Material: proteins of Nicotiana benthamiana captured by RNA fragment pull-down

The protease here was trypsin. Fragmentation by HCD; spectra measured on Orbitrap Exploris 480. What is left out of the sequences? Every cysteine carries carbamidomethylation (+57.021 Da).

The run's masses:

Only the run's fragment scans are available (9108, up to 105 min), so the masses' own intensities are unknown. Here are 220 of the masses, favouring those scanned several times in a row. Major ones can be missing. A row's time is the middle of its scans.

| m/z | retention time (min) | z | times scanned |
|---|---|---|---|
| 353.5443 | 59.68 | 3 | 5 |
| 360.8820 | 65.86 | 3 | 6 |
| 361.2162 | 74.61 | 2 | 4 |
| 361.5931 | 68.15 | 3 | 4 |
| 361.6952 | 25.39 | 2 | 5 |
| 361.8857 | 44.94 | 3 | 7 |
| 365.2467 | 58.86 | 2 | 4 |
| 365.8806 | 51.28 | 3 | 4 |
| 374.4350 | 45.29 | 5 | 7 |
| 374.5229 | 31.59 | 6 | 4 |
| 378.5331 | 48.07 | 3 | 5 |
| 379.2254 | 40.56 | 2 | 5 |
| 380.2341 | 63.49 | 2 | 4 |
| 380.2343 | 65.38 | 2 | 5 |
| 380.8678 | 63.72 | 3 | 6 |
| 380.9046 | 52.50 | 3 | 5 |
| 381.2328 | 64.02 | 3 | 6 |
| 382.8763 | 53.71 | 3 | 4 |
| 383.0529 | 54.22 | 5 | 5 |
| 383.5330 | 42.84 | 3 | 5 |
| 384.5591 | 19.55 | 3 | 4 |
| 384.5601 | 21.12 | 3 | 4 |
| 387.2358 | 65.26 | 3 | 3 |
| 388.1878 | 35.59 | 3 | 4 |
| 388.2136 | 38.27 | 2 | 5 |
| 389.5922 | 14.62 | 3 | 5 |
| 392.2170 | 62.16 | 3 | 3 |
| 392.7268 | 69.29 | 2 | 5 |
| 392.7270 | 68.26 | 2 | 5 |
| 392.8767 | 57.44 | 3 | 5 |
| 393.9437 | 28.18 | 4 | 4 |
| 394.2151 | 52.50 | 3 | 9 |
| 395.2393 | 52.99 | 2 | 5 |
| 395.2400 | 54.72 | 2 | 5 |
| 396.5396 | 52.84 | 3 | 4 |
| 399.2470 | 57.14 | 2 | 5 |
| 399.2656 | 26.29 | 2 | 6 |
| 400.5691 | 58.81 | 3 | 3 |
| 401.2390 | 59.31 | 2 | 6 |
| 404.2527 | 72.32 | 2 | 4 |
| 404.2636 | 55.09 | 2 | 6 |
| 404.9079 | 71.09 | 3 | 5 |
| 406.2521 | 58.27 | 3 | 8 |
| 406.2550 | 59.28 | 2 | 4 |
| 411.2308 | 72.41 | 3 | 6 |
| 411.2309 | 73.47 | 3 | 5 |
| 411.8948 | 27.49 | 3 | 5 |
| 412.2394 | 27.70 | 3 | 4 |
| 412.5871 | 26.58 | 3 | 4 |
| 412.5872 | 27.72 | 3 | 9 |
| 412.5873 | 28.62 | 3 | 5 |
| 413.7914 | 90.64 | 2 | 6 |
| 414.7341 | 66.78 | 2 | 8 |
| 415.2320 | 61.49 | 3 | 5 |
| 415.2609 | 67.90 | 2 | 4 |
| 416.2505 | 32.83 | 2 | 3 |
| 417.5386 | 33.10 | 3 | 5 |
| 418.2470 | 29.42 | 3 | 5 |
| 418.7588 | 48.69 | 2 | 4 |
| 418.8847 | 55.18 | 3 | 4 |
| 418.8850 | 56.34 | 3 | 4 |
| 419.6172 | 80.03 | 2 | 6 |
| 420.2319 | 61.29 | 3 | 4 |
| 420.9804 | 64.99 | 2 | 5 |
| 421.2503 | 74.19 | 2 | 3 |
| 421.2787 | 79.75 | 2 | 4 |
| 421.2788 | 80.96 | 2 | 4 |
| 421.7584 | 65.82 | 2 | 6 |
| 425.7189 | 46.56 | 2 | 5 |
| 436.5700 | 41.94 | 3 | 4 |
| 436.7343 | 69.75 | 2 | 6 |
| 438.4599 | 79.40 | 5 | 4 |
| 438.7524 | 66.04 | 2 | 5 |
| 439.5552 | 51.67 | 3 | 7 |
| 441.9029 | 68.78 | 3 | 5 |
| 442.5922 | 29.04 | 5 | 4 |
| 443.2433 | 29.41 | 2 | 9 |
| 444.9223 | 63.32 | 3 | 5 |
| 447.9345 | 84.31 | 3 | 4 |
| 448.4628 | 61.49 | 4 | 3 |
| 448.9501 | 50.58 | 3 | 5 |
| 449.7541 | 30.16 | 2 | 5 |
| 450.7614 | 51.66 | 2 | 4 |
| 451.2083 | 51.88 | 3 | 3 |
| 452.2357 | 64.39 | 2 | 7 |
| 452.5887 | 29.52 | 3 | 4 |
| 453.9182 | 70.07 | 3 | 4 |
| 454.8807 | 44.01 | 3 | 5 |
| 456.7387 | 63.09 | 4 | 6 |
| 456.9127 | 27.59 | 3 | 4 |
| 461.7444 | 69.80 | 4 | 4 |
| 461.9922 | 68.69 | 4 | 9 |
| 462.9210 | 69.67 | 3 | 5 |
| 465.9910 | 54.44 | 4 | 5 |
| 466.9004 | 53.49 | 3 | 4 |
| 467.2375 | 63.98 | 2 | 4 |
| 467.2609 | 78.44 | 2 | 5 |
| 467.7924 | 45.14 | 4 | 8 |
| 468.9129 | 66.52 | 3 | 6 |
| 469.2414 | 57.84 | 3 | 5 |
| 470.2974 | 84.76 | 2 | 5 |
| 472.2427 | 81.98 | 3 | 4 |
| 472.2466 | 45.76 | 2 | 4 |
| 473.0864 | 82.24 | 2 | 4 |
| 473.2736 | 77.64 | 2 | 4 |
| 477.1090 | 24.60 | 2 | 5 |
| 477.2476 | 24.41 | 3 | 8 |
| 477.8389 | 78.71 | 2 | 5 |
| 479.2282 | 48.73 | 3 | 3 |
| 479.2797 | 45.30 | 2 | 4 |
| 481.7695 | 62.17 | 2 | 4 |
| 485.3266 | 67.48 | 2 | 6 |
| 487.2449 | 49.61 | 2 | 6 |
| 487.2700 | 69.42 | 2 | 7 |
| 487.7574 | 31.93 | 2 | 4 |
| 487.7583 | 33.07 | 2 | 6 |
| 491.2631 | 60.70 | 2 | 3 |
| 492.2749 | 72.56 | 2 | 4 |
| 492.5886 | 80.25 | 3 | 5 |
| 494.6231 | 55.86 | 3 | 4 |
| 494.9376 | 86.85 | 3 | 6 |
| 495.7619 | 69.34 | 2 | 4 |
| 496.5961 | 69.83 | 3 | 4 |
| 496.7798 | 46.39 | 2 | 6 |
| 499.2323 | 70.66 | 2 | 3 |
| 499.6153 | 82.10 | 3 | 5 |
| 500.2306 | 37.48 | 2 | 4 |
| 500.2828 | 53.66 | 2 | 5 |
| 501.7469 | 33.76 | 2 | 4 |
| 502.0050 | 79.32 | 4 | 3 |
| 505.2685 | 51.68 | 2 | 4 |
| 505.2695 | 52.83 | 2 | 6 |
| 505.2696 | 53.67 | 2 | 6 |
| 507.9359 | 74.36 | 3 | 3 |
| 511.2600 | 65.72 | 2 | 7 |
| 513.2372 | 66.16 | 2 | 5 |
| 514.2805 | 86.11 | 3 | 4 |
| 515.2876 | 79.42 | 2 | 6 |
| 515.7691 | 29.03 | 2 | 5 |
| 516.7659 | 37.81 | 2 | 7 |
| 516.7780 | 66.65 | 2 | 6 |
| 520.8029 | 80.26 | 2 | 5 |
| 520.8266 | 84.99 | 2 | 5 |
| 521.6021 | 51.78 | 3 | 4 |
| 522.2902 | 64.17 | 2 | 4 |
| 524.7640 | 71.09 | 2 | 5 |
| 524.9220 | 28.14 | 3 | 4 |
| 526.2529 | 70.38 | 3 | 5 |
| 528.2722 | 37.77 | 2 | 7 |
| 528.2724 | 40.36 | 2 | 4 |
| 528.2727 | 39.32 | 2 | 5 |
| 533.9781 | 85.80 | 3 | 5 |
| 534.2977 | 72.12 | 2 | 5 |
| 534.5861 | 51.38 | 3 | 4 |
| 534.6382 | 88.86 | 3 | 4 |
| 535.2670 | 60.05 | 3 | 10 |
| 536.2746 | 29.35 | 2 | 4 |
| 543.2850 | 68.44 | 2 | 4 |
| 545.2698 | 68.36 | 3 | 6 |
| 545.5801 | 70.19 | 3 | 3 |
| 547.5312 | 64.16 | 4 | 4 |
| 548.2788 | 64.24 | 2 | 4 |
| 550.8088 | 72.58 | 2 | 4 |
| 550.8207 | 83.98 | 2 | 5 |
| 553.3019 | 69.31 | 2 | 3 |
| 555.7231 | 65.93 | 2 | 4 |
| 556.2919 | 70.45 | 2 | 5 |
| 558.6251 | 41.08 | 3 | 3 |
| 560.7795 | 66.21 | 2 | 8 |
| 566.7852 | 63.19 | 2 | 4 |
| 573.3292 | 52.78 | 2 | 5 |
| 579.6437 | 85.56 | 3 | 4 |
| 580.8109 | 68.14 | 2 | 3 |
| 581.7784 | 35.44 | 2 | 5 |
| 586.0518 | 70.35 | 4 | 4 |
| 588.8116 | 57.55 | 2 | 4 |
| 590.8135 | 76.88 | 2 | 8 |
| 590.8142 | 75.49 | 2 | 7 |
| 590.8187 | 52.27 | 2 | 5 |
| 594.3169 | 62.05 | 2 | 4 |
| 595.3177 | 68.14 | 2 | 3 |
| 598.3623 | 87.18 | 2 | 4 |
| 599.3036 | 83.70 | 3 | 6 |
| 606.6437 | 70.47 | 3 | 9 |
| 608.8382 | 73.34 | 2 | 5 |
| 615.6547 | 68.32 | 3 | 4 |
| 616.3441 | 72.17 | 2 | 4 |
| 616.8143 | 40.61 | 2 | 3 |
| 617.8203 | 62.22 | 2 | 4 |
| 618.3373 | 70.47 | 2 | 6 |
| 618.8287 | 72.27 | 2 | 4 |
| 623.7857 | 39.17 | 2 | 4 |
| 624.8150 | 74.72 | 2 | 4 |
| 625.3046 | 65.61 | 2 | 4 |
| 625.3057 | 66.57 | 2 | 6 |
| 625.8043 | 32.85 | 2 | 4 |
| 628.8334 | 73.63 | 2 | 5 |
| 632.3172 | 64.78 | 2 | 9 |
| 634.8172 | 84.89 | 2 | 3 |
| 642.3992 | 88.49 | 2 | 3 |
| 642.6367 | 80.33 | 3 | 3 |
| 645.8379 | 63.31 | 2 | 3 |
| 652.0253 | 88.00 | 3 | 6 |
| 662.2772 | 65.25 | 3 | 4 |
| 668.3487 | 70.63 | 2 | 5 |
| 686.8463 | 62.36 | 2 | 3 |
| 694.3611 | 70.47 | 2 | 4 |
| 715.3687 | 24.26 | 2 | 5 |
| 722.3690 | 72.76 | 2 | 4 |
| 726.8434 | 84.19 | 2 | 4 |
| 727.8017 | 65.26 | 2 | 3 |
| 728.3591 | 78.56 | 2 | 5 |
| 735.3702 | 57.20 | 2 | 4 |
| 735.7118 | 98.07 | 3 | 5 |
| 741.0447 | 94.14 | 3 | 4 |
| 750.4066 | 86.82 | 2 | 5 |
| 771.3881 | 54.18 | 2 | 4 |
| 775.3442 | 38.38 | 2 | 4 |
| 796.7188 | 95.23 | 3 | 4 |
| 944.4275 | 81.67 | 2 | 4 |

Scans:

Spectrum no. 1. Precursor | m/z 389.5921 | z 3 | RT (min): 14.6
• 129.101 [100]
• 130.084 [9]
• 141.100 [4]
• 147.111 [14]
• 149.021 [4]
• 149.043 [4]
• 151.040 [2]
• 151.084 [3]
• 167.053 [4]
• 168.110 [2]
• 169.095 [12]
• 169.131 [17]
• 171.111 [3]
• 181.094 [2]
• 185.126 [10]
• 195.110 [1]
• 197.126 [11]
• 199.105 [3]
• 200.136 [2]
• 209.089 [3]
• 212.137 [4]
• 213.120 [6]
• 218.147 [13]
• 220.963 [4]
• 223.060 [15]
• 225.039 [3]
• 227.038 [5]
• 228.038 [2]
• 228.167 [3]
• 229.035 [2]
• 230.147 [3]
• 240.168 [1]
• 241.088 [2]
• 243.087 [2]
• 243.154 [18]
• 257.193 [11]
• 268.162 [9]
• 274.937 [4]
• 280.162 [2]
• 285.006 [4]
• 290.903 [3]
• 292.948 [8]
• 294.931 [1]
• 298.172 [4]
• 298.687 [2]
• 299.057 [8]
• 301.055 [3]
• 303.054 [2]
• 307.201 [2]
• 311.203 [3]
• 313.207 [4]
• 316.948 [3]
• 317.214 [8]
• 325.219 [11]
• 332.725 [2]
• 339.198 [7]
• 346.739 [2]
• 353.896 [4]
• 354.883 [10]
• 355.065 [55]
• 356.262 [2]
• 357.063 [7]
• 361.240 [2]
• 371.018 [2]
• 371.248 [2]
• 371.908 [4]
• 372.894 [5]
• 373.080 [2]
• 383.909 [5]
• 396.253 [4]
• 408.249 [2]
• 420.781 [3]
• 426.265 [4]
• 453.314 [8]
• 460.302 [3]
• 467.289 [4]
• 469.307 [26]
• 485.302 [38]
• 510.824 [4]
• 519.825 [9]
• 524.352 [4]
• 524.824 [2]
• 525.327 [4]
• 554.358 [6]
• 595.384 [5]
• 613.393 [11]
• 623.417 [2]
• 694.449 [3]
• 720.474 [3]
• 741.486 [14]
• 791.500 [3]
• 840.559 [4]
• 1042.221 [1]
Candidate: KTPVKKPAVAK (confident, 99%)
Ion assignments:
- y1-18, 129.101
- y1-17, 130.084
- y1, 147.111
- y2-18, 200.136
- b2-18, 212.137
- b2-17, 213.120
- y2, 218.147
- b2, 230.147
- y5^2, 243.154
- int PAV, 268.162
- int TPV-18, 280.162
- int TPV, 298.172
- y6-17^2, 298.687
- y6^2, 307.201
- y9^3, 313.207
- y3, 317.214
- int PVK, 325.219
- b6-18^2, 332.725
- int PAVA, 339.198
- int VKK, 356.262
- y7^2, 371.248
- parent-17^3, 383.909
- int KPAV, 396.253
- y8^2, 420.781
- b4, 426.265
- int PVKK, 453.314
- y9^2, 469.307
- y5, 485.302
- b10^2, 510.824
- y10^2, 519.825
- b5, 554.358
- y6, 613.393
- y7, 741.486
- y8, 840.559

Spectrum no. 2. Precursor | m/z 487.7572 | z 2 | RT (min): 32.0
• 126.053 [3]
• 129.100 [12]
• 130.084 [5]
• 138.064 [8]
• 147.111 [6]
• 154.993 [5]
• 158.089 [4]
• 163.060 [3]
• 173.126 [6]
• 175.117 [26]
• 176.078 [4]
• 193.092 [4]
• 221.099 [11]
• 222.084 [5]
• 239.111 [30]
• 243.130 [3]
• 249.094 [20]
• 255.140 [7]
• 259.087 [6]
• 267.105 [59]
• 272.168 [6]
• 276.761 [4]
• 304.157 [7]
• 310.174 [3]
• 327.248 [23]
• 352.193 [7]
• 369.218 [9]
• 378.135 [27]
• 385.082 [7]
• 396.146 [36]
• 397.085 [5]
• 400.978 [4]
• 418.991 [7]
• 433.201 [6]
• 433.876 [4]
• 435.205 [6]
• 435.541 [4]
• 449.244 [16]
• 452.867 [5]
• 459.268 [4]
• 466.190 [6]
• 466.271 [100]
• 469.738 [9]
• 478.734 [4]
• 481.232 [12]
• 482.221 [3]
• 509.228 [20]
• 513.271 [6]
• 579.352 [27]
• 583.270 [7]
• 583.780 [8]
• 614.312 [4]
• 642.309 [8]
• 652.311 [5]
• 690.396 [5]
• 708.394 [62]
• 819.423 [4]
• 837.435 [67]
Candidate: HEEIPPPR (confident, 99%)
Ion assignments:
- y1-17, 158.089
- y1, 175.117
- a2, 239.111
- int EI, 243.130
- b2-18, 249.094
- y2-17, 255.140
- int EE, 259.087
- b2, 267.105
- y2, 272.168
- y3-17, 352.193
- y3, 369.218
- b3-18, 378.135
- b3, 396.146
- y4-17, 449.244
- y4, 466.271
- a4, 481.232
- b4, 509.228
- y5, 579.352
- y6, 708.394
- y7-18, 819.423
- y7, 837.435

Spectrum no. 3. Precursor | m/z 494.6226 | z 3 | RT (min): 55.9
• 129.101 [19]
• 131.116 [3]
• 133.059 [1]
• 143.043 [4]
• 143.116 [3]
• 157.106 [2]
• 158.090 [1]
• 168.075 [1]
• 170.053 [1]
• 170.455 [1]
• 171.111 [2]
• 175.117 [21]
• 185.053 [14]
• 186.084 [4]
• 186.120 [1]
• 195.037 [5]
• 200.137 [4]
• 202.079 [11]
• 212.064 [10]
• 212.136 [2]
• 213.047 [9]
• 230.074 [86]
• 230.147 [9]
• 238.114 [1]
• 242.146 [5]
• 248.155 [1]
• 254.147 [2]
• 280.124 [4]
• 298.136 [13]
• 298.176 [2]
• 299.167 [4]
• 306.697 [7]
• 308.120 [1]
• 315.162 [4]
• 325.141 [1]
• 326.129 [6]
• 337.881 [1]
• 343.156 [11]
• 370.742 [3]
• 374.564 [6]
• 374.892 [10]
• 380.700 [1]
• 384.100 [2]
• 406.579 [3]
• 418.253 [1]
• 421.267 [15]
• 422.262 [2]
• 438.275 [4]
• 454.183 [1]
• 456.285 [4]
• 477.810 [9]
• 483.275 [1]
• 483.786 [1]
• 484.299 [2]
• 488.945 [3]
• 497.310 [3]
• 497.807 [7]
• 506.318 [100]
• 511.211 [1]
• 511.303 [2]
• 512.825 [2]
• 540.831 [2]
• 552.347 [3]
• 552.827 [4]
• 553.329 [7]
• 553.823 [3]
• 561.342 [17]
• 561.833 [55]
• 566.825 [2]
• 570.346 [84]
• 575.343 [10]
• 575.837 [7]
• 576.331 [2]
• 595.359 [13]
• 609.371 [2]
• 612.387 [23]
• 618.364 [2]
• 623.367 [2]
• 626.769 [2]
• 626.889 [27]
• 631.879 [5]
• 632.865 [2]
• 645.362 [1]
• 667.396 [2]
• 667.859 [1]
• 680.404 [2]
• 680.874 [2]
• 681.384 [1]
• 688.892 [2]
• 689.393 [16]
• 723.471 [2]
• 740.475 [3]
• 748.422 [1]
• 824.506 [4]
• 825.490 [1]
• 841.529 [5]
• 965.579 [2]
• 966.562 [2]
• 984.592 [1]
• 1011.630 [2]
Candidate: DNIQGITKPAIRR (confident, 99%)
Ion assignments:
- int GI-28, 143.116
- y1-18, 157.106
- y1-17, 158.090
- int GI, 171.111
- y1, 175.117
- int QG, 186.084
- a2, 202.079
- b2-18, 212.064
- int TK-18, 212.136
- b2-17, 213.047
- b2, 230.074
- int TK, 230.147
- int IQ, 242.146
- int IQG, 299.167
- y5^2, 306.697
- a3, 315.162
- b3-17, 326.129
- b3, 343.156
- y6^2, 370.742
- y7^2, 421.267
- int PAIR, 438.275
- b4-17, 454.183
- y8^2, 477.810
- parent-17^3, 488.945
- y9-18^2, 497.310
- y9-17^2, 497.807
- y9^2, 506.318
- b5-17, 511.211
- y10-18^2, 561.342
- y10-17^2, 561.833
- y10^2, 570.346
- y5-17, 595.359
- y5, 612.387
- y11^2, 626.889
- b12-18^2, 645.362
- y6, 740.475
- y7-17, 824.506
- y7, 841.529
- y9, 1011.630

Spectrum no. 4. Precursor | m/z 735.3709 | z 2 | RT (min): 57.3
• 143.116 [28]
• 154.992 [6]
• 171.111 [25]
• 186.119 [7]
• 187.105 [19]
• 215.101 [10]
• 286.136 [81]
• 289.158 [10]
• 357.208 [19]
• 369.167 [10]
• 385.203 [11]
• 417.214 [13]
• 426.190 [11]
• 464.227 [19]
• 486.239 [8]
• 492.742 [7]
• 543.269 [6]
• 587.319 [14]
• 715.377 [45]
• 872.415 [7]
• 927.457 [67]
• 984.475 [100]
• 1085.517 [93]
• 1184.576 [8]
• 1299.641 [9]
Candidate: AVDVTGPDGAAVQGGR (confident, 99%)
Ion assignments:
- a2, 143.116
- b2, 171.111
- int VD-28, 187.105
- int VD, 215.101
- b3, 286.136
- y3, 289.158
- a4, 357.208
- b4, 385.203
- y4, 417.214
- y10^2, 464.227
- y11^2, 492.742
- b6, 543.269
- y6, 587.319
- y8, 715.377
- y10, 927.457
- y11, 984.475
- y12, 1085.517
- y13, 1184.576

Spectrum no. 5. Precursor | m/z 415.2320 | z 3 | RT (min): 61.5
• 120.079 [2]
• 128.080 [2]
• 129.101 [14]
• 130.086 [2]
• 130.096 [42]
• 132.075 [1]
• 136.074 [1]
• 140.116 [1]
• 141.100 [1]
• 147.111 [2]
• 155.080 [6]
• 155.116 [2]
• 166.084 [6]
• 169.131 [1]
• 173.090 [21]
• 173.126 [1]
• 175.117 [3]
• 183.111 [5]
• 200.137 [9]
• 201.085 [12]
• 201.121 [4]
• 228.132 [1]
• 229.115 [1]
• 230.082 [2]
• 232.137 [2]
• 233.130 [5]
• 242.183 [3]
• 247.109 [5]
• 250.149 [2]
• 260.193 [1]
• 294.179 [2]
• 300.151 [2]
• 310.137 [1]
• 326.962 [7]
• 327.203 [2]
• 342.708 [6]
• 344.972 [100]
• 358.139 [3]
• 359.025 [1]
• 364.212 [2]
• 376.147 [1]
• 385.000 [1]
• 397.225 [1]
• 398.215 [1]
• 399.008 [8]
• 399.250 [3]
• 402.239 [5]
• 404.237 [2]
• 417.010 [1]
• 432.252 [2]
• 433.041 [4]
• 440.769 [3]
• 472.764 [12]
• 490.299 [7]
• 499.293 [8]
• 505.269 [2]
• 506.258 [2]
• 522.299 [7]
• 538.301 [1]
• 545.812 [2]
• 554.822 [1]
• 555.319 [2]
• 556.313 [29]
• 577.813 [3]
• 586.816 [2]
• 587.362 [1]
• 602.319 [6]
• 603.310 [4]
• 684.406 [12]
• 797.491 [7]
Candidate: AEVM(ox)IKGPGLGR (confident, 99%)
Ion assignments:
- a2, 173.090
- y1, 175.117
- b2, 201.085
- int GLG, 228.132
- y2, 232.137
- y5^2, 250.149
- b3, 300.151
- y7^2, 342.708
- int EVM(ox)-18, 358.139
- int EVM(ox), 376.147
- y8^2, 399.250
- y4, 402.239
- y9-64^2, 440.769
- y9^2, 472.764
- y10-64^2, 490.299
- y5, 499.293
- y10^2, 522.299
- y11-64^2, 554.822
- y6, 556.313
- y11-18^2, 577.813
- y11^2, 586.816
- y7, 684.406
- y8, 797.491

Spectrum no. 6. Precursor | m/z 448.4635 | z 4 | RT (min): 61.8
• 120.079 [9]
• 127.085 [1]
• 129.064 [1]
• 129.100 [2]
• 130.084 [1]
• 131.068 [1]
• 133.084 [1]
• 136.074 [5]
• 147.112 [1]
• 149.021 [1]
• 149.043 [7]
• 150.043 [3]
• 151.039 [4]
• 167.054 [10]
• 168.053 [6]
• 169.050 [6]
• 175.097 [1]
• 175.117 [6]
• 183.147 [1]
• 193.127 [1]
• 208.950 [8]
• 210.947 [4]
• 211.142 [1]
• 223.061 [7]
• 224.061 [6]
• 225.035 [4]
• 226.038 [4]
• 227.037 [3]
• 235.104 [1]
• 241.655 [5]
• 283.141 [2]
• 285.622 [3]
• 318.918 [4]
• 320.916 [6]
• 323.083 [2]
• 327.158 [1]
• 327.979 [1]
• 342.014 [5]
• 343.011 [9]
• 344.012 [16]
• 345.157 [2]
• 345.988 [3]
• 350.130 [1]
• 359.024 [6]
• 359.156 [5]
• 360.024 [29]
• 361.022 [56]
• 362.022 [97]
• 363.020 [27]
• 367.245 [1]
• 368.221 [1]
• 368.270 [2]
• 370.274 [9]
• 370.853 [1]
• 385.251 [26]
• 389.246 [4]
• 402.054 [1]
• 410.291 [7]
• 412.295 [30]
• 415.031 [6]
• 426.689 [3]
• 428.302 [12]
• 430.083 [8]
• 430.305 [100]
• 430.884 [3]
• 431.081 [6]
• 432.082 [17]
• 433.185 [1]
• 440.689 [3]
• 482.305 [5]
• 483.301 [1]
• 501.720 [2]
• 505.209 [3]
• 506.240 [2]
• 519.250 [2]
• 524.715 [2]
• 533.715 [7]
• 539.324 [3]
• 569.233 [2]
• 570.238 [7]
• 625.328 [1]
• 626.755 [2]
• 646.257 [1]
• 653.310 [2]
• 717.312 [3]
Candidate: RM(ox)EHFYEGADGPPLR (fairly confident, 90%)
Ion assignments:
- immonium F, 120.079
- immonium Y, 136.074
- y1, 175.117
- y3^2, 193.127
- y4^2, 241.655
- b4^2, 285.622
- b5^2, 359.156
- y3-17, 368.221
- y3, 385.251
- b3, 433.185
- b6^2, 440.689
- y4, 482.305
- b7^2, 505.209
- b4-64, 506.240
- b8-18^2, 524.715
- b8^2, 533.715
- y5, 539.324
- b9^2, 569.233
- b4, 570.238
- b10^2, 626.755
- b11-18^2, 646.257
- b5-64, 653.310
- b5, 717.312

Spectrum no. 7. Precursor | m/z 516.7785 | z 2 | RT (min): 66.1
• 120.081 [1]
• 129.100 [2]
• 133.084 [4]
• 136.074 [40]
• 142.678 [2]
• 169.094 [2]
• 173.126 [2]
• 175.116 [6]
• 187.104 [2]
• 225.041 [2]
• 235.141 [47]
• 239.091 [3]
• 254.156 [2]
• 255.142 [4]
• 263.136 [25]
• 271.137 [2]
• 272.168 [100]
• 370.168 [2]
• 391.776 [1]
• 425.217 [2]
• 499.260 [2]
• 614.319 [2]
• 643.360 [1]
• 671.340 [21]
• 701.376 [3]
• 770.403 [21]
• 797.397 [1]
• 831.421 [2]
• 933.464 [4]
Candidate: VYVGNLDPR (confident, 99%)
Ion assignments:
- immonium Y, 136.074
- y1, 175.116
- a2, 235.141
- y2-18, 254.156
- y2-17, 255.142
- b2, 263.136
- int VGN, 271.137
- y2, 272.168
- y3-17, 370.168
- y5, 614.319
- y6, 671.340
- y7, 770.403
- y8, 933.464

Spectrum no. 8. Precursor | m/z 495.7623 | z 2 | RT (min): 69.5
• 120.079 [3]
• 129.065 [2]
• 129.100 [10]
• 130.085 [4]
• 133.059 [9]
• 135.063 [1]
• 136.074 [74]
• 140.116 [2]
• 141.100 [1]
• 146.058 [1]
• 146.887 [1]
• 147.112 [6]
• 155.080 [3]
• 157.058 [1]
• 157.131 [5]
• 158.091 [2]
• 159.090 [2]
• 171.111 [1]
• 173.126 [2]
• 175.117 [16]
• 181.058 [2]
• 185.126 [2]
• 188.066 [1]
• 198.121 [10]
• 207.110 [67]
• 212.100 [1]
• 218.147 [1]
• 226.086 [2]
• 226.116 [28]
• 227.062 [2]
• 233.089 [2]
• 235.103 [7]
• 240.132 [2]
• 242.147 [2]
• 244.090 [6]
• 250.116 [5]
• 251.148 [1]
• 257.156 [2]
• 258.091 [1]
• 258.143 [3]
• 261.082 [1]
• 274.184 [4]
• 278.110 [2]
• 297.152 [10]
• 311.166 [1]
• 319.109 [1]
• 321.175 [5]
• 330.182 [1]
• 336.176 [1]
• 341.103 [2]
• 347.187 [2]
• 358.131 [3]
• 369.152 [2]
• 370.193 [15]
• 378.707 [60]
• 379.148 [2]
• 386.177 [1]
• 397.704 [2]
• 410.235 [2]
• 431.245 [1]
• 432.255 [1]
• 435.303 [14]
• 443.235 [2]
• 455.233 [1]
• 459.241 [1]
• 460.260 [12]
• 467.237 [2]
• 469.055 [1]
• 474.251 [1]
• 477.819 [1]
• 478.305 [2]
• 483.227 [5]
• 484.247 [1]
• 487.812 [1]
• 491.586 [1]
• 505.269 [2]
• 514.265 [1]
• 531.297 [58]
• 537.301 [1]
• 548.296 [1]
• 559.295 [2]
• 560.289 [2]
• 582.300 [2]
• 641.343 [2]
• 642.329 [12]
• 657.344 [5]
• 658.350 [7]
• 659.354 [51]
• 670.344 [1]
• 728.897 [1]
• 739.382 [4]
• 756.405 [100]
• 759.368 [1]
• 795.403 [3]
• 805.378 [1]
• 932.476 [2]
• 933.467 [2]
Candidate: AYPQAWVR (confident, 99%)
Ion assignments:
- immonium Y, 136.074
- y1-17, 158.091
- immonium W, 159.090
- y1, 175.117
- int PQ-28, 198.121
- a2, 207.110
- int PQ, 226.116
- b2, 235.103
- y2-17, 257.156
- y2, 274.184
- int PQA, 297.152
- y5^2, 330.182
- y6-17^2, 370.193
- y6^2, 378.707
- int QAW, 386.177
- y3-17, 443.235
- y3, 460.260
- int PQAW, 483.227
- y4, 531.297
- int PQAWV, 582.300
- y5-17, 642.329
- y5, 659.354
- y6-17, 739.382
- y6, 756.405

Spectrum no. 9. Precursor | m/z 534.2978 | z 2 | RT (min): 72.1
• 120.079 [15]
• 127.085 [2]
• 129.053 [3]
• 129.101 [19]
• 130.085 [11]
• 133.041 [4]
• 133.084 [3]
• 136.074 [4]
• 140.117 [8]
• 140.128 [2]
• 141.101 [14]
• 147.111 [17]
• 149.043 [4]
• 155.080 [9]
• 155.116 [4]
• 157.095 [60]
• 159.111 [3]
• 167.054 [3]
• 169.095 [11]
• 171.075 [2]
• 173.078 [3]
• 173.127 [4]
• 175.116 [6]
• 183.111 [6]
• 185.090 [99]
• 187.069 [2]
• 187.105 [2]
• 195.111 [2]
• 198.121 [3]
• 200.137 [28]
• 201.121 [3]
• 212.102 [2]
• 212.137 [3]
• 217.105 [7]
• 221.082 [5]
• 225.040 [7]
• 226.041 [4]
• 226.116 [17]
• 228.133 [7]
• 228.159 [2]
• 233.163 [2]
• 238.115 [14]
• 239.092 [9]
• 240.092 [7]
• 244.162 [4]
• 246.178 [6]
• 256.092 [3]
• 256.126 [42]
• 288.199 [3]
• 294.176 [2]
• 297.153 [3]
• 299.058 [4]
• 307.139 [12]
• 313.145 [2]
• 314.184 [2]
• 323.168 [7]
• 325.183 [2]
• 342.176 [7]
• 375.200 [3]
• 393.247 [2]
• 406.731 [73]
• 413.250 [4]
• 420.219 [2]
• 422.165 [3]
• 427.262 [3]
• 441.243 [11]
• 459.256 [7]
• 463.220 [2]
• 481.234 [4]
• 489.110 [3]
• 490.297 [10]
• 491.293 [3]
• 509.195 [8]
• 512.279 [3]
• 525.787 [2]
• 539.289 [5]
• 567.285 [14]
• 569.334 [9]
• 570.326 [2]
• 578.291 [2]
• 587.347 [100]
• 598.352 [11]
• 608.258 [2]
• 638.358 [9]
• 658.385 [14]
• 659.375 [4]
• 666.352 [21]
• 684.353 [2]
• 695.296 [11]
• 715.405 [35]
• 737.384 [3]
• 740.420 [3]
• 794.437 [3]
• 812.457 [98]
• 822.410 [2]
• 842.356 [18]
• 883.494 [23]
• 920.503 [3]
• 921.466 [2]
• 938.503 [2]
Candidate: SPAPGAPPFVK (confident, 99%)
Ion assignments:
- immonium F, 120.079
- int PG-28, 127.085
- y1-18, 129.101
- y1-17, 130.085
- int PA-28, 141.101
- y1, 147.111
- int PG, 155.080
- a2, 157.095
- int PA, 169.095
- b2, 185.090
- int PP, 195.111
- int APG, 226.116
- a3, 228.133
- b3-18, 238.115
- y2, 246.178
- b3, 256.126
- y5^2, 294.176
- int APGA, 297.153
- int PAPG, 323.168
- int PPF, 342.176
- y3, 393.247
- y8^2, 406.731
- int PGAPP, 420.219
- int PPFV, 441.243
- b6-18, 463.220
- b6, 481.234
- y4, 490.297
- int PGAPPF, 567.285
- y5-17, 570.326
- b7, 578.291
- y5, 587.347
- y6, 658.385
- y7, 715.405
- y8, 812.457
- b9, 822.410
- y9, 883.494
- b10, 921.466
Probably mixed in: NLFSVSDCK (2+), giving y2 307.139, b3 375.200, y3 422.165, y4 509.195, y6 695.296, y7 842.356

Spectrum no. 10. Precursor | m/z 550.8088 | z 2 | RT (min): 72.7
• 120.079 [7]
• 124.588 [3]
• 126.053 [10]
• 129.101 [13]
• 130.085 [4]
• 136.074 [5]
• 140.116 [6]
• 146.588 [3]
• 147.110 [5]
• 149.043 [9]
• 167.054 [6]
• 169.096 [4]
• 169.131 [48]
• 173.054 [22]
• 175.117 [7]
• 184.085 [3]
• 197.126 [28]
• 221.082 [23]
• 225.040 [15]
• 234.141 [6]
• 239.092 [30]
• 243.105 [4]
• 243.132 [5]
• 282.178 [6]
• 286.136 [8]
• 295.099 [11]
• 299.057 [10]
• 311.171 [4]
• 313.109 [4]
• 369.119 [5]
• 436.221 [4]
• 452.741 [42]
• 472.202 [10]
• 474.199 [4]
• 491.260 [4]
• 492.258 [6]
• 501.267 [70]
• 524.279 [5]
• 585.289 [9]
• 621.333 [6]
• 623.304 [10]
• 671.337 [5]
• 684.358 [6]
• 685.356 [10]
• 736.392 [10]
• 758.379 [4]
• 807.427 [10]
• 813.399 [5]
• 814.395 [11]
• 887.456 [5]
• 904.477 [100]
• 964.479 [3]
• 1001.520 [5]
Candidate: VPPALNQFSK (confident, 99%)
Ion assignments:
- immonium F, 120.079
- y1-18, 129.101
- y1-17, 130.085
- y1, 147.110
- int PA, 169.096
- a2, 169.131
- b2, 197.126
- y2, 234.141
- int NQ, 243.105
- int PAL, 282.178
- y8^2, 452.741
- y4-18, 491.260
- y9-18^2, 492.258
- y9^2, 501.267
- int PALNQ, 524.279
- y5, 623.304
- int PALNQF, 671.337
- y6, 736.392
- y7, 807.427
- y8-17, 887.456
- y8, 904.477
- y9, 1001.520

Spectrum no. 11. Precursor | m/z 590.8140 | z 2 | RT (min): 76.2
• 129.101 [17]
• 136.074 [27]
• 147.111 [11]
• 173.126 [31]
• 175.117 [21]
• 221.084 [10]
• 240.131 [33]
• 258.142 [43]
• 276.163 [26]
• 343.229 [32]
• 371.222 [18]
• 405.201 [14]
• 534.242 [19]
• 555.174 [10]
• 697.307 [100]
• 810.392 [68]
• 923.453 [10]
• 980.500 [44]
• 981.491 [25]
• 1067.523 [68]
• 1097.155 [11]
Candidate: ISGLIYEETR (confident, 99%)
Ion assignments:
- immonium Y, 136.074
- a2, 173.126
- y1, 175.117
- b3-18, 240.131
- b3, 258.142
- y2, 276.163
- a4, 343.229
- b4, 371.222
- y3, 405.201
- y4, 534.242
- y5, 697.307
- y6, 810.392
- y8, 980.500
- y9, 1067.523

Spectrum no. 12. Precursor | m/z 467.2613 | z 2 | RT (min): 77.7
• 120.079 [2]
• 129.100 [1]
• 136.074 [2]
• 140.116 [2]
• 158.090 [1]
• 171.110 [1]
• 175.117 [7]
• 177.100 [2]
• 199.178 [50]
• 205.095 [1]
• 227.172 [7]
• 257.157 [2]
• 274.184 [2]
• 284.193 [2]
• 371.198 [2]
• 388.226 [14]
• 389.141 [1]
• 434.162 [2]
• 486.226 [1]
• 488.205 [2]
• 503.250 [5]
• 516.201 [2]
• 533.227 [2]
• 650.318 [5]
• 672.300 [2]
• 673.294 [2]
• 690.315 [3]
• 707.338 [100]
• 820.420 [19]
Candidate: IIGFDNVR (confident, 99%)
Ion assignments:
- immonium F, 120.079
- y1-17, 158.090
- int IG, 171.110
- y1, 175.117
- int GF-28, 177.100
- a2, 199.178
- int GF, 205.095
- b2, 227.172
- y2-17, 257.157
- y2, 274.184
- b3, 284.193
- y3-17, 371.198
- y3, 388.226
- int GFDN, 434.162
- y4-17, 486.226
- y4, 503.250
- y5, 650.318
- y6-17, 690.315
- y6, 707.338
- y7, 820.420

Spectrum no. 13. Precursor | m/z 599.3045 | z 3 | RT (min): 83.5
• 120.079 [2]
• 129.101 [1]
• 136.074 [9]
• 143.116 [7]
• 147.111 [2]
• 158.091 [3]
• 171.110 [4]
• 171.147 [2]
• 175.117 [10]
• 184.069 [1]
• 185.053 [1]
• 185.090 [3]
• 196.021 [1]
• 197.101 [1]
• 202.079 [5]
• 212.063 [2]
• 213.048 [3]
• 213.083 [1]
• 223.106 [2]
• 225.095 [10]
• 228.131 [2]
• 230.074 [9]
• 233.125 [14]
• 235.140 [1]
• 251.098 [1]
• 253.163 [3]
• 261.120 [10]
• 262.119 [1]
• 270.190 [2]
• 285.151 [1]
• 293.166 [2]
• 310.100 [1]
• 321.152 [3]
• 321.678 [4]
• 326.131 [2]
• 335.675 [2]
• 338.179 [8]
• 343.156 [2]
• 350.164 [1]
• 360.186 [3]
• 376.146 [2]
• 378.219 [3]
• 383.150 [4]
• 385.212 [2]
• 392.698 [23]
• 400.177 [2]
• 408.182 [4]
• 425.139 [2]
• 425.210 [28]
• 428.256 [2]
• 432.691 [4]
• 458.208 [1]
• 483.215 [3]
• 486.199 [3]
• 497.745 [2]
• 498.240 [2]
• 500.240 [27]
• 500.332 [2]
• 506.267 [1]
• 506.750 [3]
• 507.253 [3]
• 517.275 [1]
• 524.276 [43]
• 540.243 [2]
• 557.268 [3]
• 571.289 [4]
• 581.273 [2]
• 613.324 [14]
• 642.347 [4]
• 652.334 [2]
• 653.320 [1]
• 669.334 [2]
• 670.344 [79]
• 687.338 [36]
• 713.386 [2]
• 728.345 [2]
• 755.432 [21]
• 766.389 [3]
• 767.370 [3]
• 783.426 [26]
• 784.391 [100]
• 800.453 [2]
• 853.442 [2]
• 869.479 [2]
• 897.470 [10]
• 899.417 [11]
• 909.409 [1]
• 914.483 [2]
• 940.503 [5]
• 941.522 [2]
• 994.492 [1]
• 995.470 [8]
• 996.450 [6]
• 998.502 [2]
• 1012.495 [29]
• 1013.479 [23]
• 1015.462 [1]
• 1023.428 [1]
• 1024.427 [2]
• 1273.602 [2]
Candidate: LRDDIGINDPYVSYR (confident, 99%)
Ion assignments:
- immonium Y, 136.074
- int IG-28, 143.116
- y1-17, 158.091
- int IG, 171.110
- y1, 175.117
- int DP-28, 185.090
- int ND-28, 202.079
- int DP, 213.083
- int SY-28, 223.106
- int IN, 228.131
- int ND, 230.074
- int PY-28, 233.125
- int SY, 251.098
- b2-17, 253.163
- int PY, 261.120
- b2, 270.190
- int GIN, 285.151
- y2-17, 321.152
- b6^2, 335.675
- y2, 338.179
- int IND, 343.156
- int YVS, 350.164
- int PYV, 360.186
- int DPY, 376.146
- b3, 385.212
- y6^2, 392.698
- int GIND, 400.177
- y3-17, 408.182
- y3, 425.210
- b4-17, 483.215
- b9-18^2, 497.745
- b9-17^2, 498.240
- b4, 500.240
- y4-18, 506.267
- b9^2, 506.750
- y4-17, 507.253
- y4, 524.276
- b5, 613.324
- a6, 642.347
- b6-18, 652.334
- b6-17, 653.320
- y5-18, 669.334
- b6, 670.344
- y5, 687.338
- a7, 755.432
- y6-17, 767.370
- b7, 783.426
- y6, 784.391
- a8, 869.479
- b8, 897.470
- y7, 899.417
- b9-18, 994.492
- b9-17, 995.470
- b9, 1012.495

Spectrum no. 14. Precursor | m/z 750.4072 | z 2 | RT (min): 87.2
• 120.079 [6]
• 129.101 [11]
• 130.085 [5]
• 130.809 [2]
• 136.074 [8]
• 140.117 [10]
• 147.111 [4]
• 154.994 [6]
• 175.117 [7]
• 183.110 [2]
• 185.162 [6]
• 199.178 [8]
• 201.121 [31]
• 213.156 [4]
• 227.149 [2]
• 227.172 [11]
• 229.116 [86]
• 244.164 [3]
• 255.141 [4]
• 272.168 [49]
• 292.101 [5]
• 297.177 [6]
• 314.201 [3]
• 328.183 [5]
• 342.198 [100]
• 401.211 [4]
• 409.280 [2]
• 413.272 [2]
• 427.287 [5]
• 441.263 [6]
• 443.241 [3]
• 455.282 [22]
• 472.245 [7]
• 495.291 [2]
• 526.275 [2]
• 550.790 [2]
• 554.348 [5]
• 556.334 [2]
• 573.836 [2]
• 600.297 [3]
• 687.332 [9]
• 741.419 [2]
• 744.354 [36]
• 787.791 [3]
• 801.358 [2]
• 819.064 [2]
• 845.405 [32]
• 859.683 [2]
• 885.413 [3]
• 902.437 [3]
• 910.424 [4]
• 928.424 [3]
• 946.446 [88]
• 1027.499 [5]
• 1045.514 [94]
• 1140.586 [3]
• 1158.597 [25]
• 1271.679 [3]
Candidate: DLLIVTTGSQAEPR (confident, 99%)
Ion assignments:
- y1, 175.117
- int IV-28, 185.162
- int LL-28, 199.178
- a2, 201.121
- int IV, 213.156
- int LL, 227.172
- b2, 229.116
- y2-17, 255.141
- y2, 272.168
- a3, 314.201
- b3, 342.198
- y3, 401.211
- a4, 427.287
- b4, 455.282
- y4, 472.245
- b5, 554.348
- y5, 600.297
- y6, 687.332
- y7, 744.354
- y8, 845.405
- y9, 946.446
- y10-18, 1027.499
- y10, 1045.514
- y11-18, 1140.586
- y11, 1158.597
- y12, 1271.679

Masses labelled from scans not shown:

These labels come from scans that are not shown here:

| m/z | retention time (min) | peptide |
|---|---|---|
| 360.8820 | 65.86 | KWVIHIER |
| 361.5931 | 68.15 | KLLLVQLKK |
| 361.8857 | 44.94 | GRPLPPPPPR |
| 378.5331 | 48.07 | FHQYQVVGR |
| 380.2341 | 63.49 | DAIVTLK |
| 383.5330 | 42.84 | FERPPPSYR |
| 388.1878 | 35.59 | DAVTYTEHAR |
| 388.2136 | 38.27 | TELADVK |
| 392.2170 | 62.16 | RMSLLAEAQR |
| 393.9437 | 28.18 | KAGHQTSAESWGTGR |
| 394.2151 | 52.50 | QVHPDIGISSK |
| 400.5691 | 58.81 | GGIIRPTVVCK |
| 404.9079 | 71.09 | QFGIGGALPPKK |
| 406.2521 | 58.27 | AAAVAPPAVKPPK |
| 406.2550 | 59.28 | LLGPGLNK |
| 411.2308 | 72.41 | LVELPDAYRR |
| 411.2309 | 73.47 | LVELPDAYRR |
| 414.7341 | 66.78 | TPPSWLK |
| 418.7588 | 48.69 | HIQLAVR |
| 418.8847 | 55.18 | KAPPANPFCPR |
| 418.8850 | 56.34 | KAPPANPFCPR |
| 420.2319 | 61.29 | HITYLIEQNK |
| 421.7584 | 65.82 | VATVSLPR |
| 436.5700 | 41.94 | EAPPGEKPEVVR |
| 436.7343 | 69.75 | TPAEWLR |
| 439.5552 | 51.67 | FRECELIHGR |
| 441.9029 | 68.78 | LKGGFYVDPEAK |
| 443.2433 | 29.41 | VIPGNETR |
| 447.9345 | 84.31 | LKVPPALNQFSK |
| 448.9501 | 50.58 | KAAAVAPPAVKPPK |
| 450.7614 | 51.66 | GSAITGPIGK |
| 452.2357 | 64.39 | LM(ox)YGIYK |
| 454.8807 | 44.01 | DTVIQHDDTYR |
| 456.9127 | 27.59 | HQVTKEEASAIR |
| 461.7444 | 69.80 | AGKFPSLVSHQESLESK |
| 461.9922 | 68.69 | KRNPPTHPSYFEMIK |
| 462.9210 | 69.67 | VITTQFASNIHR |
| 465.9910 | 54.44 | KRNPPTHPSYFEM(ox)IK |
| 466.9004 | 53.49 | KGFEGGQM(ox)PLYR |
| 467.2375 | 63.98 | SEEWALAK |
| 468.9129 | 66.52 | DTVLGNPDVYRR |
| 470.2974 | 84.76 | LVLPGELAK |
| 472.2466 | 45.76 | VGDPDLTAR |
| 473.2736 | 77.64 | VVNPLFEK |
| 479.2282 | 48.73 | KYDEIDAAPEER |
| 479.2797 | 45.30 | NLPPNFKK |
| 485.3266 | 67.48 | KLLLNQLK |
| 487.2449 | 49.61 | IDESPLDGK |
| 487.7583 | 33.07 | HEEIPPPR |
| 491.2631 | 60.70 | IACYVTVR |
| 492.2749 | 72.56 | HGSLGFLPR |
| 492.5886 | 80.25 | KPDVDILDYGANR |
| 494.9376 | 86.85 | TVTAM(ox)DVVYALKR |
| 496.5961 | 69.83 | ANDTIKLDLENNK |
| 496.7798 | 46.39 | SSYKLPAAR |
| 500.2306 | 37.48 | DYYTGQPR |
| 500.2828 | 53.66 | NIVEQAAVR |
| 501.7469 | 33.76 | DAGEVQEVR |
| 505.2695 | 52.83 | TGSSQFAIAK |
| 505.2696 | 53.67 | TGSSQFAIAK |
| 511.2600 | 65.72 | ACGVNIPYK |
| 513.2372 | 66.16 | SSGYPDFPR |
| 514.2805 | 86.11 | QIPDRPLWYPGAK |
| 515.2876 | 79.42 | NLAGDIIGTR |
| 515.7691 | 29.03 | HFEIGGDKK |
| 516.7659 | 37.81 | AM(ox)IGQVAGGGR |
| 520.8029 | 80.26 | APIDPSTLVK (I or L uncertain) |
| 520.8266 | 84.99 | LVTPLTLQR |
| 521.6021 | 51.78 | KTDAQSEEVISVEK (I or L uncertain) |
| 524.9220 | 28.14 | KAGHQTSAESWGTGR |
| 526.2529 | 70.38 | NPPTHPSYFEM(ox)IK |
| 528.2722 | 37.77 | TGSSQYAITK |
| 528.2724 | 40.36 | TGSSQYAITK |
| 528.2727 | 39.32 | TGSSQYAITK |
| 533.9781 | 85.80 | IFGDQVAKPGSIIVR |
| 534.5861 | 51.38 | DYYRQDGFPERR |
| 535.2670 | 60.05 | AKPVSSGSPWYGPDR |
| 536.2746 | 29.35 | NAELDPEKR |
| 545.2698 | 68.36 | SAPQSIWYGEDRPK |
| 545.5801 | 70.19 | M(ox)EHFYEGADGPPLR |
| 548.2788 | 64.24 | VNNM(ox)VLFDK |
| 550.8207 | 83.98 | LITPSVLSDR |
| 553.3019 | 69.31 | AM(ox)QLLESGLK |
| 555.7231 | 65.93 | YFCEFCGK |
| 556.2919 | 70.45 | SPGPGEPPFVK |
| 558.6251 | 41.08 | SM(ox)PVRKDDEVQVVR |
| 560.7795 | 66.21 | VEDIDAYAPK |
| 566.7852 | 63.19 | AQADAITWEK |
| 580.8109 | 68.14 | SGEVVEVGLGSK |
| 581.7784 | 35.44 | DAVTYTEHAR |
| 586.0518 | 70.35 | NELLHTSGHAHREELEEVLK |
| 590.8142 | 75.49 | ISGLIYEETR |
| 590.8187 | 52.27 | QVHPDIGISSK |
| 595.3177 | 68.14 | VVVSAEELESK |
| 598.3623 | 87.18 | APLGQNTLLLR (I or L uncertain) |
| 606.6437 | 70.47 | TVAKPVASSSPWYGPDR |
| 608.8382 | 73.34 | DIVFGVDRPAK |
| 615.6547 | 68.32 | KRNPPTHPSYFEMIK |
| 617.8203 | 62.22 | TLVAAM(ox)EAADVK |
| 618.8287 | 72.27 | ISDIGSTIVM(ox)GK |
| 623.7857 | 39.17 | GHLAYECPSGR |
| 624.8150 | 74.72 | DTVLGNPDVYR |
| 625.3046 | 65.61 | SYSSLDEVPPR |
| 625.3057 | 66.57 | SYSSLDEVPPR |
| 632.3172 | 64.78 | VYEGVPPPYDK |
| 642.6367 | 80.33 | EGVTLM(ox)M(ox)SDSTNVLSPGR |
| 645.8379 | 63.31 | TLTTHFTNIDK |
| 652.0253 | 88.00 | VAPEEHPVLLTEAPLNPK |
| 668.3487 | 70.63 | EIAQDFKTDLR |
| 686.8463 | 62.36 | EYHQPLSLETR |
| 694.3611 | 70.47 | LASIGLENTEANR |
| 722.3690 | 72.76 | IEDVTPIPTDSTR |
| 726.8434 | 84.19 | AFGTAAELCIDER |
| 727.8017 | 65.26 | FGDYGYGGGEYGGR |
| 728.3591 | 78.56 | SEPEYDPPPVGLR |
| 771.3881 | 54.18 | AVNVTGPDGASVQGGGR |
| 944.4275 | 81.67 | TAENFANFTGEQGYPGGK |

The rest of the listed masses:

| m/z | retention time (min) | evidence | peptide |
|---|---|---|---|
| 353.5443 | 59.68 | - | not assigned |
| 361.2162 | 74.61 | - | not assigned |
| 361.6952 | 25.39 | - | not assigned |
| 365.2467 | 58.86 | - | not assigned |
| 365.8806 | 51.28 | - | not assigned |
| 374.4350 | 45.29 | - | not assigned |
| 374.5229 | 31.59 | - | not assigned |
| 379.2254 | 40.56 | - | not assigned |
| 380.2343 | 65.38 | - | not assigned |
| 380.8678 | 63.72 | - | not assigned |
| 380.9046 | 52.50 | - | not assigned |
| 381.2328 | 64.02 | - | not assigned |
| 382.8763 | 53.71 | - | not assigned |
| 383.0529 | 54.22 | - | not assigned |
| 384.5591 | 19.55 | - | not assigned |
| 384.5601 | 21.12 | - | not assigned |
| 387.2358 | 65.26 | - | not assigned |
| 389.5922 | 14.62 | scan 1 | KTPVKKPAVAK |
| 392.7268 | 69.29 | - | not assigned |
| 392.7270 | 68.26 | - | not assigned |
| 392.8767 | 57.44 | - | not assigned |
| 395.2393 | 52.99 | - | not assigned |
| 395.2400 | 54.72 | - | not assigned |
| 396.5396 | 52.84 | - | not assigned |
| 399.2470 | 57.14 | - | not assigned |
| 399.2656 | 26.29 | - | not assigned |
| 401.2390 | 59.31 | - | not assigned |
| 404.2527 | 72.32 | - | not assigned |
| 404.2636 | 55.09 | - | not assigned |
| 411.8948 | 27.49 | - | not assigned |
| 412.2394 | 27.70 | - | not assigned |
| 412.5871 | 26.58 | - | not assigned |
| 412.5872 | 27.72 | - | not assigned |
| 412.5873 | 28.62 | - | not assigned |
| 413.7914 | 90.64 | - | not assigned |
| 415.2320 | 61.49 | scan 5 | AEVM(ox)IKGPGLGR |
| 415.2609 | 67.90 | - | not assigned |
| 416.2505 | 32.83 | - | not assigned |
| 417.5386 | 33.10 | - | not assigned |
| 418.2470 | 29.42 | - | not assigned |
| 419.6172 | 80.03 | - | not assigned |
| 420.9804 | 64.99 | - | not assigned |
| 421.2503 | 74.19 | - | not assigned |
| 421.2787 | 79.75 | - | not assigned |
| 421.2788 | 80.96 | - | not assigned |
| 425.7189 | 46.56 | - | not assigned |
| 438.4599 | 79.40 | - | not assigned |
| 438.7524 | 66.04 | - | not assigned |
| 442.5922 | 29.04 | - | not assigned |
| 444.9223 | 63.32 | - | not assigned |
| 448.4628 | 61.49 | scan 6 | RM(ox)EHFYEGADGPPLR |
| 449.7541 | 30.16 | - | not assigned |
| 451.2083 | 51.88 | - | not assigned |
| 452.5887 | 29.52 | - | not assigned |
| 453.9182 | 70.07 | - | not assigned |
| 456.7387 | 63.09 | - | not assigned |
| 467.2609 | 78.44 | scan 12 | IIGFDNVR |
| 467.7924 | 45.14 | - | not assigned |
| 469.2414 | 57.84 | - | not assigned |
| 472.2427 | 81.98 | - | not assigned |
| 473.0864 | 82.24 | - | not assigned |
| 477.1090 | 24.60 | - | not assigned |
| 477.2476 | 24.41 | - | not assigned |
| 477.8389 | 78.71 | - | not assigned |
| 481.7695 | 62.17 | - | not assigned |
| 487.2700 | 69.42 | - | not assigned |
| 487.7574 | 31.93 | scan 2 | HEEIPPPR |
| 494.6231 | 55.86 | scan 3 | DNIQGITKPAIRR |
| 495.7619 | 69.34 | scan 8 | AYPQAWVR |
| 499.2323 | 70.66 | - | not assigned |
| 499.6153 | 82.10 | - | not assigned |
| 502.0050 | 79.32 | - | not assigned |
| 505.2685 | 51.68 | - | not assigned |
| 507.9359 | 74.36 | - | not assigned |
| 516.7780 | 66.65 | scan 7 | VYVGNLDPR |
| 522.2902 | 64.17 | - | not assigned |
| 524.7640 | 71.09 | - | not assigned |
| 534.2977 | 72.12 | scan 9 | SPAPGAPPFVK |
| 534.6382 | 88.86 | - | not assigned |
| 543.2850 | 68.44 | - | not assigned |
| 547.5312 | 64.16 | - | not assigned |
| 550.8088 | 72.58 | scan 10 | VPPALNQFSK |
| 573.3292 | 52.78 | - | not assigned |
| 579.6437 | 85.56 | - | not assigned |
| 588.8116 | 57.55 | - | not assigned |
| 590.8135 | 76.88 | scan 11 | ISGLIYEETR |
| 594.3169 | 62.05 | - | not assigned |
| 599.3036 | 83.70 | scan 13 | LRDDIGINDPYVSYR |
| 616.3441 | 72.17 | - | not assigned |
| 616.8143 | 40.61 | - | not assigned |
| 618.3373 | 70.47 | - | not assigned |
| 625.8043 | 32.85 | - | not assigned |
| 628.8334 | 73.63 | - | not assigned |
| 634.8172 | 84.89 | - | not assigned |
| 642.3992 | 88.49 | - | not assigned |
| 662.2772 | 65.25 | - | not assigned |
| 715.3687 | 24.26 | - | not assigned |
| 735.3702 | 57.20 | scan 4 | AVDVTGPDGAAVQGGR |
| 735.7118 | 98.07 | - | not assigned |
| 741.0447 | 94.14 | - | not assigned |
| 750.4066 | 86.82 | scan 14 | DLLIVTTGSQAEPR |
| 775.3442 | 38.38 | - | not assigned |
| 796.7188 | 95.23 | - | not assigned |